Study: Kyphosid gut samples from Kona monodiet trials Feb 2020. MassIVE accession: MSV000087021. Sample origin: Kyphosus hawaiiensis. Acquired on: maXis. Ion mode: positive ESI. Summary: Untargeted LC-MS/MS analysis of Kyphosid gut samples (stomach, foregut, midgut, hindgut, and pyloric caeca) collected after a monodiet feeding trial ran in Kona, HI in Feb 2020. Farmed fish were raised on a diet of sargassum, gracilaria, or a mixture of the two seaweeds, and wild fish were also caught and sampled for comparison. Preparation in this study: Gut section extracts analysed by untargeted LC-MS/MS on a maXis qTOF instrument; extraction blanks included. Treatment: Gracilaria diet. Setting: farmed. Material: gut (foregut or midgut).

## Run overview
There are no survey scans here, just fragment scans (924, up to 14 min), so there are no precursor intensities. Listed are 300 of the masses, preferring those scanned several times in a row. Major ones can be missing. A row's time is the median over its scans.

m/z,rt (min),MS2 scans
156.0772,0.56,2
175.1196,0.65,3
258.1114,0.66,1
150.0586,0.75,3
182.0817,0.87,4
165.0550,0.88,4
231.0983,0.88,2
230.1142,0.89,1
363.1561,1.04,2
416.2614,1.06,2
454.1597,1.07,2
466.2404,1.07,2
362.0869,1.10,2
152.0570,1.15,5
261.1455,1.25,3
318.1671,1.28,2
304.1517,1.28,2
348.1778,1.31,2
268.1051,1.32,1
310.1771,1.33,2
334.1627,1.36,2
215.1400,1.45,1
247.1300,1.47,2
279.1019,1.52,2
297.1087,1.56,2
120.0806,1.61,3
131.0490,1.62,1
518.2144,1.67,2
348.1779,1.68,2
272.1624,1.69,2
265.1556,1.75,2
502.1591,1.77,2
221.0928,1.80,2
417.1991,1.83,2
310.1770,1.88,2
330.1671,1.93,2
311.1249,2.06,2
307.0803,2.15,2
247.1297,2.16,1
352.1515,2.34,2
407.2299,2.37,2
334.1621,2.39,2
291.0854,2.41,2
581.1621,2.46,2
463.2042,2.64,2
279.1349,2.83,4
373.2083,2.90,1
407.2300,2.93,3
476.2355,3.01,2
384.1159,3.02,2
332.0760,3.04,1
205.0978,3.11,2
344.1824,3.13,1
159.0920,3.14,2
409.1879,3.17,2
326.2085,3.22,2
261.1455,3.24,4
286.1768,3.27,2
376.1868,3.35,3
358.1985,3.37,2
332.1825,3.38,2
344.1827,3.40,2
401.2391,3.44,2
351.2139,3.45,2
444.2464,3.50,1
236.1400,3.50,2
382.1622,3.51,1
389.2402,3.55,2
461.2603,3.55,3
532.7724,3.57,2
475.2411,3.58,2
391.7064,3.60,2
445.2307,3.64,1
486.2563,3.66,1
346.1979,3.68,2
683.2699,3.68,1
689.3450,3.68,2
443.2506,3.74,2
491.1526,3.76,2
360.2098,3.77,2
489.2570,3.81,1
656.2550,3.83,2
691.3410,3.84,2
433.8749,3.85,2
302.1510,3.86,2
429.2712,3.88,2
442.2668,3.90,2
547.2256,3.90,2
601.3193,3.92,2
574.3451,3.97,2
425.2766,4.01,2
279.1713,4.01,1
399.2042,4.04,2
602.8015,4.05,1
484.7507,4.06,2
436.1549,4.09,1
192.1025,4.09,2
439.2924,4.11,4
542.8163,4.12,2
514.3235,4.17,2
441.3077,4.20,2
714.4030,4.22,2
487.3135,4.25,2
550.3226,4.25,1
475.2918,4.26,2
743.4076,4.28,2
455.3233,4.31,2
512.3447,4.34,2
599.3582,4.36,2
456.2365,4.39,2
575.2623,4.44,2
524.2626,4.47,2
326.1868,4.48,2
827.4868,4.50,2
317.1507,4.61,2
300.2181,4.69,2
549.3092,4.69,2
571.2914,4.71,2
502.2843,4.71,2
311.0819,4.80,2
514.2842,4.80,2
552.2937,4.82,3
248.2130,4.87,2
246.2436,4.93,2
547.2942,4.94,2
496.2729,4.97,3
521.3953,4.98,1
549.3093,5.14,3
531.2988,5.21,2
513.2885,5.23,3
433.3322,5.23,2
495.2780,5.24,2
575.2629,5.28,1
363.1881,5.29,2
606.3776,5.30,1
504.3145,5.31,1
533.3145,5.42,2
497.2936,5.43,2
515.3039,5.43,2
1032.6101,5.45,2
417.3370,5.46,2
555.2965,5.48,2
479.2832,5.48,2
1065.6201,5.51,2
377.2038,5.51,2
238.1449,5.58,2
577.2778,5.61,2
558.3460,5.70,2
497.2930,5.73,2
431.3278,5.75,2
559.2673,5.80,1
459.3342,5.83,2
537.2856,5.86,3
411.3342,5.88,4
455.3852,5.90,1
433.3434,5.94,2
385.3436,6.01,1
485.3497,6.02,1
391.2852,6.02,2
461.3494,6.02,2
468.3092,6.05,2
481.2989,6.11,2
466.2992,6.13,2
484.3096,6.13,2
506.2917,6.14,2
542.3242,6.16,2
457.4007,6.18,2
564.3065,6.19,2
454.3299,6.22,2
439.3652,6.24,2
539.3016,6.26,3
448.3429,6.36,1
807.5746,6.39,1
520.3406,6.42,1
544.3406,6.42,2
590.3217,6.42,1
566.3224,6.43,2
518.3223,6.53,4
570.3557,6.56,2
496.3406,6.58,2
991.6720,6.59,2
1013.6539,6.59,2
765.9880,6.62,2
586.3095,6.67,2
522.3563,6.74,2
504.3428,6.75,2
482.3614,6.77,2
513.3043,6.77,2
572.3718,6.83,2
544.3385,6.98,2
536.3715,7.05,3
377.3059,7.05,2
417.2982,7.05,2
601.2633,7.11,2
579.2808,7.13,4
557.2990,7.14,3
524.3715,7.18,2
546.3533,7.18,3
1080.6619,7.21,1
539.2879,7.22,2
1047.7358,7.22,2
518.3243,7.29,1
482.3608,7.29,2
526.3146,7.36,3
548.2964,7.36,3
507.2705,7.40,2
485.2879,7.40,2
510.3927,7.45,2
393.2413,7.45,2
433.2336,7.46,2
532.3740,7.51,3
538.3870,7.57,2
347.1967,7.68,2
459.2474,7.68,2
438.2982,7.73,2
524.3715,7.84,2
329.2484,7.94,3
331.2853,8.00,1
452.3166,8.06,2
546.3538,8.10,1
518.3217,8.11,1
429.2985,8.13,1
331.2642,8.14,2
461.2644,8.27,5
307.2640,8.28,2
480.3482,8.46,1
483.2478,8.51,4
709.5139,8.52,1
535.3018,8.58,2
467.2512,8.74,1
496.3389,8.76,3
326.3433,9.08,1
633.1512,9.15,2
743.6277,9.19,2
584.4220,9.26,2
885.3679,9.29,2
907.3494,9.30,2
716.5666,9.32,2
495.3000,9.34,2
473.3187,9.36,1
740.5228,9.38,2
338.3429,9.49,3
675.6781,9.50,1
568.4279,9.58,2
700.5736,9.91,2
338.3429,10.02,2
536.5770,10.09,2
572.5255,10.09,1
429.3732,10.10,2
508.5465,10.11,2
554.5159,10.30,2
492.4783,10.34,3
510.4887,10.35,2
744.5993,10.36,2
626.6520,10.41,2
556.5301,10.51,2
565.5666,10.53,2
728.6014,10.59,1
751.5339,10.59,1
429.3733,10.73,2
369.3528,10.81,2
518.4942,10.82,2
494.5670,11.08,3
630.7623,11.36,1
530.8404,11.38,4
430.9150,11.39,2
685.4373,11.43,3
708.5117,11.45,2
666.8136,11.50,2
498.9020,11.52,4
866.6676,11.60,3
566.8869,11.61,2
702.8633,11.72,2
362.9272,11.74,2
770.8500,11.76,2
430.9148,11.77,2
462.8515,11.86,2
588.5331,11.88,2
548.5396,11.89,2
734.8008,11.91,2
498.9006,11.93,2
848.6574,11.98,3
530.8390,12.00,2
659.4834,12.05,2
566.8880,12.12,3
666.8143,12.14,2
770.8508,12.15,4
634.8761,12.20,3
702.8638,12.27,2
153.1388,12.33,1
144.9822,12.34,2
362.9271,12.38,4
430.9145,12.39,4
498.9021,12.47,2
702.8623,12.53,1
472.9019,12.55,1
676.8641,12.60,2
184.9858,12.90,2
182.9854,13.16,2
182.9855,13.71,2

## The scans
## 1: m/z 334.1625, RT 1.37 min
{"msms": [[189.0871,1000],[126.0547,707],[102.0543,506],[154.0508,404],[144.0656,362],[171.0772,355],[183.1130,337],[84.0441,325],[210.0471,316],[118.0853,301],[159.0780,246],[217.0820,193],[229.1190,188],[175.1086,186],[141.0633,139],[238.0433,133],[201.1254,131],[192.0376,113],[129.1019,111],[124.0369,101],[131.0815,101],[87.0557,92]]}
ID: [M+H]+ of C13H23N3O7; a weak lead is Ser-Glu-Val, CC(C)C(NC(=O)C(CCC(=O)O)NC(=O)C(N)CO)C(=O)O or something close to it. (p = 0.54).
Assigned peaks: 84.0441 = C4H6NO+ | 87.0557 = C3H7N2O+ | 102.0543 = C4H8NO2+ | 118.0853 = C5H12NO2+ | 126.0547 = C6H8NO2+ | 129.1019 = C6H13N2O+ | 131.0815 = C5H11N2O2+ | 144.0656 = C6H10NO3+ | 159.0780 = C9H9N3+• | 171.0772 = C7H11N2O3+ | 175.1086 = C7H15N2O3+ | 183.1130 = C9H15N2O2+ | 189.0871 = C7H13N2O4+ | 201.1254 = C12H15N3+• | 217.0820 = C8H13N2O5+ | 229.1190 = C10H17N2O4+

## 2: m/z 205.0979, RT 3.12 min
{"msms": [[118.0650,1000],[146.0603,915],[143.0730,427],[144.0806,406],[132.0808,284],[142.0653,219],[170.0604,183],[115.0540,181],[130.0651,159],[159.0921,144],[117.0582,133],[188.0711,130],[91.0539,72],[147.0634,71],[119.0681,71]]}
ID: C11H12N2O2, seen as [M+H]+. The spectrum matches Tryptophan, NC(Cc1c[nH]c2ccccc12)C(=O)O (MSI level 2). A positional isomer or stereoisomer could give the same spectrum.
Assigned peaks: 91.0539 = C7H7+ | 115.0540 = C9H7+ (C2H6N2O2 lost) | 118.0650 = C8H8N+ (*c1c[nH]c2ccccc12) | 130.0651 = C9H8N+ indolylmethyl (quinolinium) | 132.0808 = C9H10N+ (*Cc1c[nH]c2ccccc12) | 142.0653 = C10H8N+ (CH5NO2 lost) | 143.0730 = C10H9N+• | 144.0806 = C10H10N+ (CH3NO2 lost) | 146.0603 = C9H8NO+ (C2H5NO lost) | 159.0921 = C10H11N2+ tryptophan immonium | 170.0604 = C11H8NO+ (H2O + NH3 lost) | 188.0711 = C11H10NO2+ (NH3 lost)

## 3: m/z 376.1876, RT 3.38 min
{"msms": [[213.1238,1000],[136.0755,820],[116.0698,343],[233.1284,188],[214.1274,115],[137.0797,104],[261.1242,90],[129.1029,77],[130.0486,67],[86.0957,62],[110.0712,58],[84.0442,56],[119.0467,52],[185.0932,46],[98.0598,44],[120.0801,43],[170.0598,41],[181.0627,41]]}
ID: [M+H]+ of C19H25N3O5; a weak lead is Tyr-Pro-Pro, NC(Cc1ccc(O)cc1)C(=O)N1CCCC1C(=O)N1CCCC1C(=O)O or something close to it. (p = 0.61). Class: Polypeptides.
Assigned peaks: 84.0442 = C4H6NO+ | 86.0957 = C5H12N+ | 98.0598 = C5H8NO+ | 110.0712 = C5H8N3+ | 116.0698 = C5H10NO2+ | 120.0801 = C8H10N+ | 129.1029 = C6H13N2O+ | 136.0755 = C8H10NO+ | 170.0598 = C11H8NO+ | 213.1238 = C10H17N2O3+ | 233.1284 = C13H17N2O2+ | 261.1242 = C14H17N2O3+

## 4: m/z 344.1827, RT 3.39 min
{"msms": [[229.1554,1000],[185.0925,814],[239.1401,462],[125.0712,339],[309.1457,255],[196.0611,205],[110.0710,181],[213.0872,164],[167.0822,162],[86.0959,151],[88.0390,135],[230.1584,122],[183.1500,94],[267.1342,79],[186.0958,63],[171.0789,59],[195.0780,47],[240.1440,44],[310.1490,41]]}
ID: [M+H]+ of C15H25N3O6; a weak lead is Asp-Pro-Ile, CCC(C)C(NC(=O)C1CCCN1C(=O)C(N)CC(=O)O)C(=O)O or something close to it. (p = 0.51).
Possible structures for C15H25N3O6 [M+H]+ (probability): Asp-Pro-Ile, CCC(C)C(NC(=O)C1CCCN1C(=O)C(N)CC(=O)O)C(=O)O, p=0.17 | Asp-Pro-Leu, CC(C)CC(NC(=O)C1CCCN1C(=O)C(N)CC(=O)O)C(=O)O, p=0.12 | not listed, p=0.71
Assigned peaks: 86.0959 = C5H12N+ | 88.0390 = C3H6NO2+ | 110.0710 = C5H8N3+ | 125.0712 = C6H9N2O+ | 167.0822 = C8H11N2O2+ | 183.1500 = C10H19N2O+ | 185.0925 = C8H13N2O3+ | 196.0611 = C9H10NO4+ | 213.0872 = C9H13N2O4+ | 229.1554 = C11H21N2O3+ | 239.1401 = C12H19N2O3+ | 267.1342 = C13H19N2O4+ (C2H7NO2 lost) | 309.1457 = C15H21N2O5+ (H2O + NH3 lost)

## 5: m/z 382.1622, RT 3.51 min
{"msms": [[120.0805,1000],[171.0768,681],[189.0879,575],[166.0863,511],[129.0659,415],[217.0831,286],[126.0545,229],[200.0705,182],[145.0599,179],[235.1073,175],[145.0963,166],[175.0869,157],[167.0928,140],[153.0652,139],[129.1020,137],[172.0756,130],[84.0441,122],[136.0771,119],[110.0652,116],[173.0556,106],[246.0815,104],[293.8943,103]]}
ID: [M+H]+ of C17H23N3O7; a weak lead is Thr-Asp-Phe, CC(O)C(N)C(=O)NC(CC(=O)O)C(=O)NC(Cc1ccccc1)C(=O)O or something close to it. (p = 0.63).
Assigned peaks: 84.0441 = C4H6NO+ | 120.0805 = C8H10N+ | 126.0545 = C6H8NO2+ | 129.0659 = C5H9N2O2+ | 129.1020 = C6H13N2O+ | 145.0599 = C5H9N2O3+ | 145.0963 = C6H13N2O2+ | 153.0652 = C7H9N2O2+ | 166.0863 = C9H12NO2+ | 171.0768 = C7H11N2O3+ | 172.0756 = C11H10NO+ | 173.0556 = C6H9N2O4+ | 175.0869 = C10H11N2O+ | 189.0879 = C7H13N2O4+ | 200.0705 = C12H10NO2+ | 217.0831 = C11H11N3O2+• | 235.1073 = C12H15N2O3+

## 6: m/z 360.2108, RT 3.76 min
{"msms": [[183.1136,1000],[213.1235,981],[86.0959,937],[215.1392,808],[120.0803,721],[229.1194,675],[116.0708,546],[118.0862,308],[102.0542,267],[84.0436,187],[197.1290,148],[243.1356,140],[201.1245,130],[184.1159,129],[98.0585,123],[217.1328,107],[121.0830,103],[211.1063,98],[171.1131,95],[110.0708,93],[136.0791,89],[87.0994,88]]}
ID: [M+H]+ of C16H29N3O6; a weak lead is Glu-Leu-Val, CC(C)CC(NC(=O)C(N)CCC(=O)O)C(=O)NC(C(=O)O)C(C)C or something close to it. (p = 0.50).
Assigned peaks: 84.0436 = C4H6NO+ | 86.0959 = C5H12N+ | 102.0542 = C4H8NO2+ | 110.0708 = C5H8N3+ | 116.0708 = C5H10NO2+ | 118.0862 = C5H12NO2+ | 120.0803 = C8H10N+ | 171.1131 = C8H15N2O2+ | 183.1136 = C9H15N2O2+ | 197.1290 = C10H17N2O2+ | 211.1063 = C10H15N2O3+ | 213.1235 = C10H17N2O3+ | 215.1392 = C10H19N2O3+ | 217.1328 = C13H17N2O+ | 229.1194 = C10H17N2O4+ | 243.1356 = C14H17N3O+•

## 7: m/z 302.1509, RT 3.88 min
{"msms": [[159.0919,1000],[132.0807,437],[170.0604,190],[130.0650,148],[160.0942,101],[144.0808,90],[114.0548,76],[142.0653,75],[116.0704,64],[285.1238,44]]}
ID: C16H19N3O3, [M+H]+: trp-pro or an isomer (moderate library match). NC(Cc1c[nH]c2ccccc12)C(=O)N1CCCC1C(=O)O.
Assigned peaks: 132.0807 = C9H10N+ | 144.0808 = C10H10N+ | 159.0919 = C10H11N2+ | 170.0604 = C11H8NO+ | 285.1238 = C16H17N2O3+ (NH3 lost)

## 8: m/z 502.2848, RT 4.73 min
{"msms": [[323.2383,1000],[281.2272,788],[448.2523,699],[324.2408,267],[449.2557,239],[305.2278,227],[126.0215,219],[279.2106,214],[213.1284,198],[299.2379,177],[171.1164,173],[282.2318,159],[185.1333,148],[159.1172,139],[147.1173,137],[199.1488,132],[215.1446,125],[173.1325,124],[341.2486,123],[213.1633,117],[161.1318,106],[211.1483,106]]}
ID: C25H43NO7S, [M+H]+, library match (level 2). SMILES C1C(O)CCC2(C)C1CC(O)C1C2CC(O)C2(C)C(C(C)CC(=O)NCCS(=O)(=O)O)CCC12.
Assigned peaks: 126.0215 = C2H8NO3S+ | 147.1173 = C11H15+ | 159.1172 = C12H15+ | 161.1318 = C12H17+ | 171.1164 = C13H15+ | 173.1325 = C13H17+ | 185.1333 = C14H17+ | 199.1488 = C15H19+ | 211.1483 = C16H19+ | 213.1284 = C15H17O+ | 213.1633 = C16H21+ | 299.2379 = C21H31O+ | 448.2523 = C25H38NO4S+ (3 H2O lost)

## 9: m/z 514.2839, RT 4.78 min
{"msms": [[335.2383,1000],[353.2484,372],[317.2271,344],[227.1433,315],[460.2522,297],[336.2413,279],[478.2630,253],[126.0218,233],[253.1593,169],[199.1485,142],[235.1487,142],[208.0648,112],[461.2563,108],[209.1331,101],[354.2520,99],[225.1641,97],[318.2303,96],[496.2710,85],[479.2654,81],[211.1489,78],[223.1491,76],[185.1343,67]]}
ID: Likely 7-oxo-taurodeoxycholate, CC(CCC(=O)NCCS(=O)(=O)O)C1CCC2C3C(=O)CC4CC(O)CCC4(C)C3CC(O)C12C (C26H43NO7S, [M+H]+). (p = 0.70).
Possible structures for C26H43NO7S [M+H]+ (probability): 7-oxo-taurodeoxycholate, CC(CCC(=O)NCCS(=O)(=O)O)C1CCC2C3C(=O)CC4CC(O)CCC4(C)C3CC(O)C12C, p=0.70 | not listed, p=0.30
Assigned peaks: 126.0218 = C2H8NO3S+ | 199.1485 = C15H19+ | 208.0648 = C7H14NO4S+ (*C(C)CCC(=O)NCCS(=O)(=O)O) | 209.1331 = C16H17+ | 211.1489 = C16H19+ | 223.1491 = C17H19+ | 225.1641 = C17H21+ | 227.1433 = C16H19O+ | 235.1487 = C18H19+ | 253.1593 = C18H21O+ | 317.2271 = C24H29+ | 460.2522 = C26H38NO4S+ (3 H2O lost) | 478.2630 = C26H40NO5S+ (2 H2O lost) | 496.2710 = C26H42NO6S+ (H2O lost)

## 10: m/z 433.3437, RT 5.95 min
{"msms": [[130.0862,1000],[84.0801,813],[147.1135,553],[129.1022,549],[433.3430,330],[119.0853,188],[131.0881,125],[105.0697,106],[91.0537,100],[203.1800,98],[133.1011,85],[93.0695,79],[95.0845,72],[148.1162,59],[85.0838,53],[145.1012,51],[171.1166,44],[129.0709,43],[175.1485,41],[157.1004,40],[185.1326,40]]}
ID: Lipid FA 20:4 amide of lysine (C26H44N2O3, [M+H]+); chains and positions are not fixed. (p = 0.94).
Assigned peaks: 84.0801 = C5H10N+ | 91.0537 = C7H7+ | 93.0695 = C7H9+ | 95.0845 = C7H11+ | 105.0697 = C8H9+ | 119.0853 = C9H11+ | 129.1022 = C6H13N2O+ | 130.0862 = C6H12NO2+ | 133.1011 = C10H13+ | 145.1012 = C11H13+ | 147.1135 = C6H15N2O2+ | 157.1004 = C12H13+ | 171.1166 = C13H15+ | 175.1485 = C13H19+ | 185.1326 = C14H17+ | 203.1800 = C15H23+ | 433.3430 = precursor

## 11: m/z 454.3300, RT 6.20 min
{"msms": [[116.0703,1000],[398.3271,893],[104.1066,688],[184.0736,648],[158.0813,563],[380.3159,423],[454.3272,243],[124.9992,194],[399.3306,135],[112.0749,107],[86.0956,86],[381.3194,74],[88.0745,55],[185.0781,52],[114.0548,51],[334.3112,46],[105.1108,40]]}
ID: Likely the lipid LPC O-14:0 (C22H48NO6P, [M+H]+). (p = 0.77).
Assigned peaks: 86.0956 = C5H12N+ | 104.1066 = C5H14NO+ | 112.0749 = C6H10NO+ | 114.0548 = C5H8NO2+ | 116.0703 = C5H10NO2+ | 124.9992 = C2H6O4P+ | 158.0813 = C7H12NO3+ | 184.0736 = C5H15NO4P+ | 454.3272 = precursor

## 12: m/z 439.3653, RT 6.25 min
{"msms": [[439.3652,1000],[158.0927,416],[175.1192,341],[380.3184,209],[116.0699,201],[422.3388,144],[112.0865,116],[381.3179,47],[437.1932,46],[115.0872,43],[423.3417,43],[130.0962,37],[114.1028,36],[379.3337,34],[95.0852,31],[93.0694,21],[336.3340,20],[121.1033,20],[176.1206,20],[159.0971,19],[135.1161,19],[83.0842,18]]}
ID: A weak lead: FA 18:1 amide of arginine, C24H46N4O3, [M+H]+. (p = 0.51).
Assigned peaks: 93.0694 = C7H9+ | 95.0852 = C7H11+ | 112.0865 = C5H10N3+ | 114.1028 = C5H12N3+ | 115.0872 = C5H11N2O+ | 116.0699 = C5H10NO2+ | 135.1161 = C10H15+ | 158.0927 = C6H12N3O2+ | 175.1192 = C6H15N4O2+ | 379.3337 = C23H43N2O2+ (CH4N2O lost) | 422.3388 = C24H44N3O3+ (NH3 lost) | 439.3652 = precursor

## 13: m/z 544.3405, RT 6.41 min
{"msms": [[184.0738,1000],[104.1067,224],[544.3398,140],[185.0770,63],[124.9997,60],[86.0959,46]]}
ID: LPC 20:4, C28H50NO7P, [M+H]+; lysophosphatidylcholine by its class-specific fragments.
Assigned peaks: 86.0959 = C5H12N+ | 104.1067 = C5H14NO+ | 124.9997 = C2H6O4P+ | 184.0738 = C5H15NO4P+ | 544.3398 = precursor

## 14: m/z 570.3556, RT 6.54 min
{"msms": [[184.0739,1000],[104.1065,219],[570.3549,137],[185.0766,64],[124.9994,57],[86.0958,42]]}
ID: Fragments are those of a lysophosphatidylcholine. Mass fits LPC 22:5, C30H52NO7P, as [M+H]+.
Assigned peaks: 86.0958 = C5H12N+ | 104.1065 = C5H14NO+ | 124.9994 = C2H6O4P+ | 184.0739 = C5H15NO4P+ | 570.3549 = precursor

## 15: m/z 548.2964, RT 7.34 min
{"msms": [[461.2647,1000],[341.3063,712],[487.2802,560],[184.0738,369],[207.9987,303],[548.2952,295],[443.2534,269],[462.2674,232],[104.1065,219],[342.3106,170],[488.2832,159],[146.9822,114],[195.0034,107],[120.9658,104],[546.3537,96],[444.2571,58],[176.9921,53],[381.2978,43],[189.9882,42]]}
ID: A weak lead: LPS 18:0, C24H48NO9P, [M+Na]+. (p = 0.64).
Assigned peaks: 104.1065 = C5H14NO+ | 146.9822 = C2H5NaO4P+ | 176.9921 = C3H7NaO5P+ | 189.9882 = C3H6NNaO5P+ | 195.0034 = C3H9NaO6P+ | 207.9987 = C3H8NNaO6P+ | 341.3063 = C21H41O3+ | 487.2802 = C23H45NaO7P+ (CH3NO2 lost) | 548.2952 = precursor

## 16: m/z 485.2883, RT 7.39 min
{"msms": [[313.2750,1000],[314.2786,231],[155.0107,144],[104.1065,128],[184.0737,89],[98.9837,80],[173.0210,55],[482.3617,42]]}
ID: Lipid LPG 16:0 (C22H45O9P, [M+H]+), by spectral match.
Assigned peaks: 155.0107 = C3H8O5P+ | 173.0210 = C3H10O6P+ | 313.2750 = C19H37O3+

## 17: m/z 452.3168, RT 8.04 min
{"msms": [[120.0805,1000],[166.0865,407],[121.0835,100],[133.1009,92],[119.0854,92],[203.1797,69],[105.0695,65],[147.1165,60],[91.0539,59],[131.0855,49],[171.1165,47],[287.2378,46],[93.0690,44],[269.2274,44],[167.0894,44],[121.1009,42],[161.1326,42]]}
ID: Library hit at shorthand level: FA 20:4 amide of phenylalanine | C29H41NO3 | [M+H]+.
Assigned peaks: 91.0539 = C7H7+ | 93.0690 = C7H9+ | 105.0695 = C8H9+ | 119.0854 = C9H11+ | 120.0805 = C8H10N+ | 131.0855 = C10H11+ | 133.1009 = C10H13+ | 147.1165 = C11H15+ | 161.1326 = C12H17+ | 166.0865 = C9H12NO2+ | 171.1165 = C13H15+ | 203.1797 = C15H23+ | 269.2274 = C20H29+ | 287.2378 = C20H31O+

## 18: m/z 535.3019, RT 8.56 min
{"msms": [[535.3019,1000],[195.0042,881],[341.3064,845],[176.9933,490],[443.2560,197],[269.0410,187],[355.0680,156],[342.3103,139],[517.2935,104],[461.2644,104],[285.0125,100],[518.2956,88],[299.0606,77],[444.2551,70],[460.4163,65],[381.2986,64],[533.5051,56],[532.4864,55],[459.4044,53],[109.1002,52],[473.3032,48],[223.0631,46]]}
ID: Likely the lipid LPG 18:0 (C24H49O9P, [M+Na]+). (p = 0.86).
Assigned peaks: 109.1002 = C8H13+ | 341.3064 = C21H41O3+ | 443.2560 = C23H40O6P+ | 535.3019 = precursor

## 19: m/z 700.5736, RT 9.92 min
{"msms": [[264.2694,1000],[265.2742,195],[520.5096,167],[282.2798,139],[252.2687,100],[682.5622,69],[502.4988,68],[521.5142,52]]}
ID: Lipid: HexCer 18:1;O2/16:0 (C40H77NO8, [M+H]+).
Assigned peaks: 252.2687 = C17H34N+ | 264.2694 = C18H34N+ | 282.2798 = C18H36NO+ | 502.4988 = C34H64NO+ | 520.5096 = C34H66NO2+ | 682.5622 = C40H76NO7+ (H2O lost)

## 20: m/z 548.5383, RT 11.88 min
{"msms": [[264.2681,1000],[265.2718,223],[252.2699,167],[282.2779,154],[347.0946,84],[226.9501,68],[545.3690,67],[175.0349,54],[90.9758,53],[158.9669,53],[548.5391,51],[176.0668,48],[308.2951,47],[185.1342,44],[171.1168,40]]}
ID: Lipid: Cer 18:1;O2/18:0 (C36H71NO3, [M+H-H2O]+).
Assigned peaks: 171.1168 = C13H15+ | 264.2681 = C18H34N+ | 282.2779 = C18H36NO+ | 308.2951 = C20H38NO+ | 548.5391 = precursor

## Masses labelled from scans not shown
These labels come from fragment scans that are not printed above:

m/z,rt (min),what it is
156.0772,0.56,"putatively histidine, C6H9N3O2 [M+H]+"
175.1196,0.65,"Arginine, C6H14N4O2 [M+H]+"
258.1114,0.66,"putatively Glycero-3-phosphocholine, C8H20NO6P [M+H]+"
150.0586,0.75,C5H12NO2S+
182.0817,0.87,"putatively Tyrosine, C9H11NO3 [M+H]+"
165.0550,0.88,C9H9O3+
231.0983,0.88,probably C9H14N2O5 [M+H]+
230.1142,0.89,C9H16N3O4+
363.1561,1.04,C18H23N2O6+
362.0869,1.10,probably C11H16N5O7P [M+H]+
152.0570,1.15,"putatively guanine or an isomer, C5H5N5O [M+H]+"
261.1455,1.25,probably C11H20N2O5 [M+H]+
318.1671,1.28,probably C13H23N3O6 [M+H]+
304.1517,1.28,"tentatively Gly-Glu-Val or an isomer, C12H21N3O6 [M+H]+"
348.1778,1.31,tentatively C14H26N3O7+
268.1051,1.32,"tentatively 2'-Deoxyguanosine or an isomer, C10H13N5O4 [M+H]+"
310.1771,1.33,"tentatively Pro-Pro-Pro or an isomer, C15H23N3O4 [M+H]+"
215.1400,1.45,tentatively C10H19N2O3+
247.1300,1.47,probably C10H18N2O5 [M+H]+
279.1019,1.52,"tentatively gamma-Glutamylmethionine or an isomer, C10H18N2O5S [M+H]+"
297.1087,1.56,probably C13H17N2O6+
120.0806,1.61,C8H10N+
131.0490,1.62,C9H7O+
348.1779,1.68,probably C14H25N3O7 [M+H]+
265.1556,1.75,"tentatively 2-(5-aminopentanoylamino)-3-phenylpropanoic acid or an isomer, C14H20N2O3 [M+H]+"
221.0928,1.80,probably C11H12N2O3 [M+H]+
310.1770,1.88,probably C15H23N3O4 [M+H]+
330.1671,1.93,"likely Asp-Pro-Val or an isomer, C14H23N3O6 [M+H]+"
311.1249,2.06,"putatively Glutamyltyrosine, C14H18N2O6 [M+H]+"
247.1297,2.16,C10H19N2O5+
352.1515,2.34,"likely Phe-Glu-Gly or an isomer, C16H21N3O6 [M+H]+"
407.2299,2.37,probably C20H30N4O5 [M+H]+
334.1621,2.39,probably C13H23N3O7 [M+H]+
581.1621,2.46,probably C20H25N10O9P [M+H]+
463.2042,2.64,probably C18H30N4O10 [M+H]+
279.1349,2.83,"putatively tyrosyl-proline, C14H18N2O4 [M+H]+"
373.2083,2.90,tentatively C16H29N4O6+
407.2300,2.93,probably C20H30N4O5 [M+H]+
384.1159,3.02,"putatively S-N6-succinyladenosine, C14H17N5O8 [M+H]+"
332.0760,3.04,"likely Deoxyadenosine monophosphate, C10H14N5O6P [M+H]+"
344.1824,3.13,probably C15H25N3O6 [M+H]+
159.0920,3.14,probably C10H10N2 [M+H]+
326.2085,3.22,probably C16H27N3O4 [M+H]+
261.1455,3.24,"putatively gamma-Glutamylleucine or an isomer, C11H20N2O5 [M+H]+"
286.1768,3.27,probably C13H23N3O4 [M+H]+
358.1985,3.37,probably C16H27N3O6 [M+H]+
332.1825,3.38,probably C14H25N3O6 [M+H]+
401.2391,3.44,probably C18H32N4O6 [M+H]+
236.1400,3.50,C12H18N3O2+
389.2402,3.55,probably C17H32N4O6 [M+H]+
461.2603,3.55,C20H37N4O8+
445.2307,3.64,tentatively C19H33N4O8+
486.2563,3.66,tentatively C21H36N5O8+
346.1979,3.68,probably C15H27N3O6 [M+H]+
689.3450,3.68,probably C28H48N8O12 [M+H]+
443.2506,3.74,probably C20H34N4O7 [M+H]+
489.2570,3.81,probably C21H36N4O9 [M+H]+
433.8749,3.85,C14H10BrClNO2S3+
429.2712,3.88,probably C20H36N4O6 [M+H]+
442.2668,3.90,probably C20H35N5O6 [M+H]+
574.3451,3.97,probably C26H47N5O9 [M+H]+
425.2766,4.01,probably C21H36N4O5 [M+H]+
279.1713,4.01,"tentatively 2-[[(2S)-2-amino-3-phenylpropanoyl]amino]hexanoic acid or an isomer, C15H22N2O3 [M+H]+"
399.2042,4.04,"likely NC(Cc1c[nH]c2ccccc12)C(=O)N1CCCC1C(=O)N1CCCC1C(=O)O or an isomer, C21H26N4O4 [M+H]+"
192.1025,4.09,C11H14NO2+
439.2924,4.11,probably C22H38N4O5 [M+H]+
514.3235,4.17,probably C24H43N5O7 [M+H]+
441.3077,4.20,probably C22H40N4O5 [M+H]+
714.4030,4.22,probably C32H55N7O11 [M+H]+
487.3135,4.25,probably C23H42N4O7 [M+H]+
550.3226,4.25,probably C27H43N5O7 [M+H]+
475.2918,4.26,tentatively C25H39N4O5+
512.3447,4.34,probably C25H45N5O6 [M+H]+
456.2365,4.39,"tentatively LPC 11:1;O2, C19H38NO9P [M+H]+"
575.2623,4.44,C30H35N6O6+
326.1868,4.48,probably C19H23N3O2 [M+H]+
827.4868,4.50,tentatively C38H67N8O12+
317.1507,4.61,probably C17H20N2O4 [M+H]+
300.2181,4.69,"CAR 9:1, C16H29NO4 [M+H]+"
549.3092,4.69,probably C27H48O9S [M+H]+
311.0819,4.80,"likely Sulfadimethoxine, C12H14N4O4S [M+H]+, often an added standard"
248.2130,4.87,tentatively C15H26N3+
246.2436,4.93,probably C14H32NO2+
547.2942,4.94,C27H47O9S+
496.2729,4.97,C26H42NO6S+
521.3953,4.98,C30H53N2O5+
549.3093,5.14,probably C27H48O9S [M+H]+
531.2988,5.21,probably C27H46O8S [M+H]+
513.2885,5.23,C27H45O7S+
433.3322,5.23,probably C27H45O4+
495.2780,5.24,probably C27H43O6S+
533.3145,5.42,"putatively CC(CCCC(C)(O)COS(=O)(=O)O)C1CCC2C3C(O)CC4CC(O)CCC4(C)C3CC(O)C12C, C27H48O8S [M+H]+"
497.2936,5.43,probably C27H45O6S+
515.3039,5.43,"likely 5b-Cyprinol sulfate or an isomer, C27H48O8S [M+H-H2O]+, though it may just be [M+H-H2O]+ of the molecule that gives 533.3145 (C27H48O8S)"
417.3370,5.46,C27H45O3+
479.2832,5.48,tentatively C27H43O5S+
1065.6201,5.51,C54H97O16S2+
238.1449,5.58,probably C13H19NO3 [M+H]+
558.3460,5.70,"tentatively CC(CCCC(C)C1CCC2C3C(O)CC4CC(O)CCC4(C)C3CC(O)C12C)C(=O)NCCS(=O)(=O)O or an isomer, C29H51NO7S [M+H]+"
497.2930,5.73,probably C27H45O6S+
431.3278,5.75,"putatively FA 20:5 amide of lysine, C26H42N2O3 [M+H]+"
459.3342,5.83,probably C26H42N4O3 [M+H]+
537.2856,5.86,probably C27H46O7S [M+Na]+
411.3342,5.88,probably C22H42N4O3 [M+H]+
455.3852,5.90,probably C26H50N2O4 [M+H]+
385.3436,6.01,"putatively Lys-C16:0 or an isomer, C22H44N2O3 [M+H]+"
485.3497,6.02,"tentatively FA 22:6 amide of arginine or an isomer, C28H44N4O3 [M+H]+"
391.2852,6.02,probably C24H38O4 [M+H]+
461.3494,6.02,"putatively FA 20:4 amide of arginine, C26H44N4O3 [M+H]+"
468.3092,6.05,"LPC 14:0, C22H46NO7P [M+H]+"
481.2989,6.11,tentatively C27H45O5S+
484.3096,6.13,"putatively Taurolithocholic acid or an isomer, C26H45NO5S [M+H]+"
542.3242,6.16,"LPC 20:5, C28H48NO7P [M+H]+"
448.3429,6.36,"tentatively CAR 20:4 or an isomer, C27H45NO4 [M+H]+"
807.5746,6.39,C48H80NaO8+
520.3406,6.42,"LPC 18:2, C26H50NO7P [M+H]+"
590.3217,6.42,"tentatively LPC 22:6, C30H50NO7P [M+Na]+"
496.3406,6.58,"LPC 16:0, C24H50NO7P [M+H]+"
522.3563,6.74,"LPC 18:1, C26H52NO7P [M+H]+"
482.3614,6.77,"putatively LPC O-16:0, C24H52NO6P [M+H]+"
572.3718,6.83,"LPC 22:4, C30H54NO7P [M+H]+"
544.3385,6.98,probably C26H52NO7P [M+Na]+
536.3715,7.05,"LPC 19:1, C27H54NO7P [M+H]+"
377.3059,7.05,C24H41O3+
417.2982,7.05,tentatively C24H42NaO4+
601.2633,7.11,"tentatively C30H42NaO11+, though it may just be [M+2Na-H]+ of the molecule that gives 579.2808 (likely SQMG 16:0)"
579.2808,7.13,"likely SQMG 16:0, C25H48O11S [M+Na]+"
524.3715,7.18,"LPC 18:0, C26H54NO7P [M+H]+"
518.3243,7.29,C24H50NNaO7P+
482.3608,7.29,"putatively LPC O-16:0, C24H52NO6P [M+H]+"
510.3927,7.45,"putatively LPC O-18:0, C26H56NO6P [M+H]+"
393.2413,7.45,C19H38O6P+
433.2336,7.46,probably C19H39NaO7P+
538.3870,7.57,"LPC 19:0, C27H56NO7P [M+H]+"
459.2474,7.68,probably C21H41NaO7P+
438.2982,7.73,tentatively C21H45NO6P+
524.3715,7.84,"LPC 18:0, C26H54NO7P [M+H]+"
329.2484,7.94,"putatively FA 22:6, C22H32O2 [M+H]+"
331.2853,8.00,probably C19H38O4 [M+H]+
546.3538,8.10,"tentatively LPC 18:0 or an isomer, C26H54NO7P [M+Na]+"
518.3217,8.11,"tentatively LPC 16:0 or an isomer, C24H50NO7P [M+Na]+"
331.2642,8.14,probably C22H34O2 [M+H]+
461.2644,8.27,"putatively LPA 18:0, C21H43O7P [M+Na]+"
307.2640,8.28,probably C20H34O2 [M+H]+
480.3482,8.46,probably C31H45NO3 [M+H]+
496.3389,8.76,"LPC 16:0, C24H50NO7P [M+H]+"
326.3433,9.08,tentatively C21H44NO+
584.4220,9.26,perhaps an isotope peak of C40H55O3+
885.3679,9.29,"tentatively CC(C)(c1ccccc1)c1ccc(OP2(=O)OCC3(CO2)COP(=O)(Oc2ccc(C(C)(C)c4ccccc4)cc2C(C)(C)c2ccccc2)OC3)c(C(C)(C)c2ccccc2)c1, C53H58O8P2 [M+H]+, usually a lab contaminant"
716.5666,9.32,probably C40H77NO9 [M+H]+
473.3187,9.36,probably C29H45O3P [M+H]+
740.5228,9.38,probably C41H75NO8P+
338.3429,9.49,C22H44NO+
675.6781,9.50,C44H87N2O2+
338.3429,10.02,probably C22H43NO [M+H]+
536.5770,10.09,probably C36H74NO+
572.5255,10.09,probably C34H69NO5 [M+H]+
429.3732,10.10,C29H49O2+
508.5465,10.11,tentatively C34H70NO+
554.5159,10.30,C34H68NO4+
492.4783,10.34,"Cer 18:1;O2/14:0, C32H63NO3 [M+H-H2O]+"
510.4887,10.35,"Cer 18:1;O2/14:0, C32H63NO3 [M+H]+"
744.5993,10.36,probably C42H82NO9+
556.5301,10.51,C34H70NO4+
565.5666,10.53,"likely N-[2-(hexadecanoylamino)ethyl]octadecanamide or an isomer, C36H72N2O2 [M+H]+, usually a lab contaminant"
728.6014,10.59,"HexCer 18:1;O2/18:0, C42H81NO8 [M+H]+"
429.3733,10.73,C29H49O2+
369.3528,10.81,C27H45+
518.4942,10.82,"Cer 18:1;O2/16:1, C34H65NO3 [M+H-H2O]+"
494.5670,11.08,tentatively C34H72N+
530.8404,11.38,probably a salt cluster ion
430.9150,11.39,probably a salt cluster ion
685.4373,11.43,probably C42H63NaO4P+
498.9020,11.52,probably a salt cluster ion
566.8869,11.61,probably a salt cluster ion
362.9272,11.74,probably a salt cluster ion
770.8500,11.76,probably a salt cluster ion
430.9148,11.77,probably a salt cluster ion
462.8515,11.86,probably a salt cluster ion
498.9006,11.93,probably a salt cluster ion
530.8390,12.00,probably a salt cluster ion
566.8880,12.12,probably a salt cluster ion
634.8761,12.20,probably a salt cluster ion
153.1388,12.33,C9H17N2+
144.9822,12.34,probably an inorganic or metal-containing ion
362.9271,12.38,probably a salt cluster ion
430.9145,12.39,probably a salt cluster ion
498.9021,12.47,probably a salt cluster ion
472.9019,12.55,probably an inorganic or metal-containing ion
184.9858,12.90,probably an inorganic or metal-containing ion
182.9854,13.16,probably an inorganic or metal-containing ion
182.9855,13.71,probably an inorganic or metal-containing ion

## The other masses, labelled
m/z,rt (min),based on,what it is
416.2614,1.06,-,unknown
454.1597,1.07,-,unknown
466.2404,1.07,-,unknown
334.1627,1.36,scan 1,"tentatively Ser-Glu-Val or an isomer, C13H23N3O7 [M+H]+"
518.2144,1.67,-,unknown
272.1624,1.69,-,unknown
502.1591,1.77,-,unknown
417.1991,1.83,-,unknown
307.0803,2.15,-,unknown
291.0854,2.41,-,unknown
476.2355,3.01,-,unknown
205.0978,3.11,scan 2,"putatively Tryptophan, C11H12N2O2 [M+H]+"
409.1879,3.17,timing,probably [2M+H]+ of the molecule that gives 205.0978 (putatively Tryptophan)
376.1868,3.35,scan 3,"tentatively Tyr-Pro-Pro or an isomer, C19H25N3O5 [M+H]+"
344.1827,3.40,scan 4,"tentatively Asp-Pro-Ile or an isomer, C15H25N3O6 [M+H]+"
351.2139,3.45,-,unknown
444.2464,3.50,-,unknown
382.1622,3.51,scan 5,"tentatively Thr-Asp-Phe or an isomer, C17H23N3O7 [M+H]+"
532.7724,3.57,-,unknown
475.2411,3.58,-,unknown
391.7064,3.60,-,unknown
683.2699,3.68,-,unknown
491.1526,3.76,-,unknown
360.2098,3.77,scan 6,"tentatively Glu-Leu-Val or an isomer, C16H29N3O6 [M+H]+"
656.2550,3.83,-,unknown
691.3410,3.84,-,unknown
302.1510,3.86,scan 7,"tentatively trp-pro or an isomer, C16H19N3O3 [M+H]+"
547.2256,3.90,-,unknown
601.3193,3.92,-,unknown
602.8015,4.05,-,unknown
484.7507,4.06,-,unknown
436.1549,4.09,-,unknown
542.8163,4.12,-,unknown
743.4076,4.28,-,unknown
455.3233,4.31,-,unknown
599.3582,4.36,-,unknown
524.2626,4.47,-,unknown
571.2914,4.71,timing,probably [M+Na]+ of the molecule that gives 549.3092 (C27H48O9S)
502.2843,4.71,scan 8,"putatively CC(CC(=O)NCCS(=O)(=O)O)C1CCC2C3C(O)CC4CC(O)CCC4(C)C3CC(O)C12C, C25H43NO7S [M+H]+"
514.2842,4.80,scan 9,"likely 7-oxo-taurodeoxycholate, C26H43NO7S [M+H]+"
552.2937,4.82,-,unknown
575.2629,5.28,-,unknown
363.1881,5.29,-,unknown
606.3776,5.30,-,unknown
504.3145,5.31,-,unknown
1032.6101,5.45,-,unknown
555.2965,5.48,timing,probably [M+Na]+ of the molecule that gives 533.3145 (C27H48O8S)
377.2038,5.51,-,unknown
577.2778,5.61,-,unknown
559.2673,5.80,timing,probably [M+2Na-H]+ of the molecule that gives 537.2856 (C27H46O7S)
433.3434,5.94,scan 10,"FA 20:4 amide of lysine, C26H44N2O3 [M+H]+"
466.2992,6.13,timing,probably [M+H-H2O]+ of the molecule that gives 484.3096 (putatively Taurolithocholic acid or an isomer)
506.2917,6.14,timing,probably [M+Na]+ of the molecule that gives 484.3096 (putatively Taurolithocholic acid or an isomer)
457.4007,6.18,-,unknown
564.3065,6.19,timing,probably [M+Na]+ of the molecule that gives 542.3242 (LPC 20:5)
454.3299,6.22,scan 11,"likely LPC O-14:0, C22H48NO6P [M+H]+"
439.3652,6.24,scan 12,"tentatively FA 18:1 amide of arginine, C24H46N4O3 [M+H]+"
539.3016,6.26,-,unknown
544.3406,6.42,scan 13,"LPC 20:4, C28H50NO7P [M+H]+"
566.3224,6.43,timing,probably [M+Na]+ of the molecule that gives 544.3406 (LPC 20:4)
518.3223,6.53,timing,probably [M+Na]+ of the molecule that gives 496.3406 (LPC 16:0)
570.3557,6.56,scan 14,"LPC 22:5, C30H52NO7P [M+H]+"
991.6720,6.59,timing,probably [2M+H]+ of the molecule that gives 496.3406 (LPC 16:0)
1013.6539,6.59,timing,probably [2M+Na]+ of the molecule that gives 496.3406 (LPC 16:0)
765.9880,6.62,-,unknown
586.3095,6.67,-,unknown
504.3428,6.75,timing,probably [M+Na]+ of the molecule that gives 482.3614 (putatively LPC O-16:0)
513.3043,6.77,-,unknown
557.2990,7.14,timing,probably [M+H]+ of the molecule that gives 579.2808 (likely SQMG 16:0)
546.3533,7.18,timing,probably [M+Na]+ of the molecule that gives 524.3715 (LPC 18:0)
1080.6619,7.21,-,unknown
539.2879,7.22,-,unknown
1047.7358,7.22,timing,probably [2M+H]+ of the molecule that gives 524.3715 (LPC 18:0)
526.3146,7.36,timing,probably [M+H]+ of the molecule that gives 548.2964 (tentatively LPS 18:0)
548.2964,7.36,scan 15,"tentatively LPS 18:0, C24H48NO9P [M+Na]+"
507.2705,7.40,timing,probably [M+Na]+ of the molecule that gives 485.2879 (putatively LPG 16:0)
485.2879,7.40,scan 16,"putatively LPG 16:0, C22H45O9P [M+H]+"
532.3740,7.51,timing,probably [M+Na]+ of the molecule that gives 510.3927 (putatively LPC O-18:0)
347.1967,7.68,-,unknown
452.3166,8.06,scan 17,"putatively FA 20:4 amide of phenylalanine, C29H41NO3 [M+H]+"
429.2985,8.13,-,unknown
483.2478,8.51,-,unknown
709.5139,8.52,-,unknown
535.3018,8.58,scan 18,"likely LPG 18:0, C24H49O9P [M+Na]+"
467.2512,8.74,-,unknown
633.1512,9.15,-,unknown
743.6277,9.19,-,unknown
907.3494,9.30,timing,"probably [M+Na]+ of the molecule that gives 885.3679 (C53H58O8P2), usually a lab contaminant"
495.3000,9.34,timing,probably [M+Na]+ of the molecule that gives 473.3187 (C29H45O3P)
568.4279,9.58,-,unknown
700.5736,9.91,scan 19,"HexCer 18:1;O2/16:0, C40H77NO8 [M+H]+"
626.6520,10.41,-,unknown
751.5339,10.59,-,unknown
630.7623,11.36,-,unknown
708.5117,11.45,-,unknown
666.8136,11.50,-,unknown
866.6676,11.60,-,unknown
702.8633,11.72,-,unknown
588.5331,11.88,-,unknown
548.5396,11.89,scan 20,"Cer 18:1;O2/18:0, C36H71NO3 [M+H-H2O]+"
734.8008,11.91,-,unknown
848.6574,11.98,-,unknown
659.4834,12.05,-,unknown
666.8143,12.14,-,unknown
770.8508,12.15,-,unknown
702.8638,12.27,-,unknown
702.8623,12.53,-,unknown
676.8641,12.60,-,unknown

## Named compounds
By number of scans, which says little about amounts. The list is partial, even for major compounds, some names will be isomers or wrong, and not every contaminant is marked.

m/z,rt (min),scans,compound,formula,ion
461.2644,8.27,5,putatively LPA 18:0,C21H43O7P,[M+Na]+
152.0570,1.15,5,putatively guanine or an isomer,C5H5N5O,[M+H]+
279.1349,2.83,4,putatively tyrosyl-proline,C14H18N2O4,[M+H]+
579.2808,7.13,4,likely SQMG 16:0,C25H48O11S,[M+Na]+
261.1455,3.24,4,putatively gamma-Glutamylleucine or an isomer,C11H20N2O5,[M+H]+
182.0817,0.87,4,putatively Tyrosine,C9H11NO3,[M+H]+
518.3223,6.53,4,LPC 16:0,C24H50NO7P,probably [M+Na]+
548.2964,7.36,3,tentatively LPS 18:0,C24H48NO9P,[M+Na]+
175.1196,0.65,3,Arginine,C6H14N4O2,[M+H]+
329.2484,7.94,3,putatively FA 22:6,C22H32O2,[M+H]+
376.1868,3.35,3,tentatively Tyr-Pro-Pro or an isomer,C19H25N3O5,[M+H]+
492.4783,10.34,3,Cer 18:1;O2/14:0,C32H63NO3,[M+H-H2O]+
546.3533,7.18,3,LPC 18:0,C26H54NO7P,probably [M+Na]+
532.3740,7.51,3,putatively LPC O-18:0,C26H56NO6P,probably [M+Na]+
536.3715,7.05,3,LPC 19:1,C27H54NO7P,[M+H]+
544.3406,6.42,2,LPC 20:4,C28H50NO7P,[M+H]+
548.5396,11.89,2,Cer 18:1;O2/18:0,C36H71NO3,[M+H-H2O]+
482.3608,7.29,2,putatively LPC O-16:0,C24H52NO6P,[M+H]+
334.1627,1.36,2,tentatively Ser-Glu-Val or an isomer,C13H23N3O7,[M+H]+
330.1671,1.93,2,likely Asp-Pro-Val or an isomer,C14H23N3O6,[M+H]+
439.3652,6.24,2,tentatively FA 18:1 amide of arginine,C24H46N4O3,[M+H]+
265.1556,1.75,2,tentatively 2-(5-aminopentanoylamino)-3-phenylpropanoic acid or an isomer,C14H20N2O3,[M+H]+
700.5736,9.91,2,HexCer 18:1;O2/16:0,C40H77NO8,[M+H]+
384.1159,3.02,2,putatively S-N6-succinyladenosine,C14H17N5O8,[M+H]+
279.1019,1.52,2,tentatively gamma-Glutamylmethionine or an isomer,C10H18N2O5S,[M+H]+
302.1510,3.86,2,tentatively trp-pro or an isomer,C16H19N3O3,[M+H]+
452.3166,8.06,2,putatively FA 20:4 amide of phenylalanine,C29H41NO3,[M+H]+
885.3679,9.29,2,"tentatively CC(C)(c1ccccc1)c1ccc(OP2(=O)OCC3(CO2)COP(=O)(Oc2ccc(C(C)(C)c4ccccc4)cc2C(C)(C)c2ccccc2)OC3)c(C(C)(C)c2ccccc2)c1, usually a lab contaminant",C53H58O8P2,[M+H]+
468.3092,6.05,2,LPC 14:0,C22H46NO7P,[M+H]+
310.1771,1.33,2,tentatively Pro-Pro-Pro or an isomer,C15H23N3O4,[M+H]+
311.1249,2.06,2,putatively Glutamyltyrosine,C14H18N2O6,[M+H]+
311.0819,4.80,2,"likely Sulfadimethoxine, often an added standard",C12H14N4O4S,[M+H]+
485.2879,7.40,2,putatively LPG 16:0,C22H45O9P,[M+H]+
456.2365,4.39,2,tentatively LPC 11:1;O2,C19H38NO9P,[M+H]+
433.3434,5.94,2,FA 20:4 amide of lysine,C26H44N2O3,[M+H]+
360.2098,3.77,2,tentatively Glu-Leu-Val or an isomer,C16H29N3O6,[M+H]+
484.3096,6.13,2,putatively Taurolithocholic acid or an isomer,C26H45NO5S,[M+H]+
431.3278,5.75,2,putatively FA 20:5 amide of lysine,C26H42N2O3,[M+H]+
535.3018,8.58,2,likely LPG 18:0,C24H49O9P,[M+Na]+
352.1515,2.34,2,likely Phe-Glu-Gly or an isomer,C16H21N3O6,[M+H]+
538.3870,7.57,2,LPC 19:0,C27H56NO7P,[M+H]+
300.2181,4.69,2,CAR 9:1,C16H29NO4,[M+H]+
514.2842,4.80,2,likely 7-oxo-taurodeoxycholate,C26H43NO7S,[M+H]+
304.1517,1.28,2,tentatively Gly-Glu-Val or an isomer,C12H21N3O6,[M+H]+
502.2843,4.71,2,putatively CC(CC(=O)NCCS(=O)(=O)O)C1CCC2C3C(O)CC4CC(O)CCC4(C)C3CC(O)C12C,C25H43NO7S,[M+H]+
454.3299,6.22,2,likely LPC O-14:0,C22H48NO6P,[M+H]+
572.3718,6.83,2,LPC 22:4,C30H54NO7P,[M+H]+
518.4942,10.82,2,Cer 18:1;O2/16:1,C34H65NO3,[M+H-H2O]+
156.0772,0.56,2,putatively histidine,C6H9N3O2,[M+H]+
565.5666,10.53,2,"likely N-[2-(hexadecanoylamino)ethyl]octadecanamide or an isomer, usually a lab contaminant",C36H72N2O2,[M+H]+
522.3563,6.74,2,LPC 18:1,C26H52NO7P,[M+H]+
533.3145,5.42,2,putatively CC(CCCC(C)(O)COS(=O)(=O)O)C1CCC2C3C(O)CC4CC(O)CCC4(C)C3CC(O)C12C,C27H48O8S,[M+H]+
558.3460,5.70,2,tentatively CC(CCCC(C)C1CCC2C3C(O)CC4CC(O)CCC4(C)C3CC(O)C12C)C(=O)NCCS(=O)(=O)O or an isomer,C29H51NO7S,[M+H]+
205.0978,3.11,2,putatively Tryptophan,C11H12N2O2,[M+H]+
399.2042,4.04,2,likely NC(Cc1c[nH]c2ccccc12)C(=O)N1CCCC1C(=O)N1CCCC1C(=O)O or an isomer,C21H26N4O4,[M+H]+
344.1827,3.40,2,tentatively Asp-Pro-Ile or an isomer,C15H25N3O6,[M+H]+
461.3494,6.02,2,putatively FA 20:4 amide of arginine,C26H44N4O3,[M+H]+
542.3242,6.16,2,LPC 20:5,C28H48NO7P,[M+H]+
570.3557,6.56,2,LPC 22:5,C30H52NO7P,[M+H]+
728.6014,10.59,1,HexCer 18:1;O2/18:0,C42H81NO8,[M+H]+
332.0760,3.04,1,likely Deoxyadenosine monophosphate,C10H14N5O6P,[M+H]+
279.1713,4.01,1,tentatively 2-[[(2S)-2-amino-3-phenylpropanoyl]amino]hexanoic acid or an isomer,C15H22N2O3,[M+H]+
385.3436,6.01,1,putatively Lys-C16:0 or an isomer,C22H44N2O3,[M+H]+
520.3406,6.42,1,LPC 18:2,C26H50NO7P,[M+H]+
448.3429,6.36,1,tentatively CAR 20:4 or an isomer,C27H45NO4,[M+H]+
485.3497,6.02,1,tentatively FA 22:6 amide of arginine or an isomer,C28H44N4O3,[M+H]+
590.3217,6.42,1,tentatively LPC 22:6,C30H50NO7P,[M+Na]+
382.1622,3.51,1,tentatively Thr-Asp-Phe or an isomer,C17H23N3O7,[M+H]+
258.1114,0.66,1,putatively Glycero-3-phosphocholine,C8H20NO6P,[M+H]+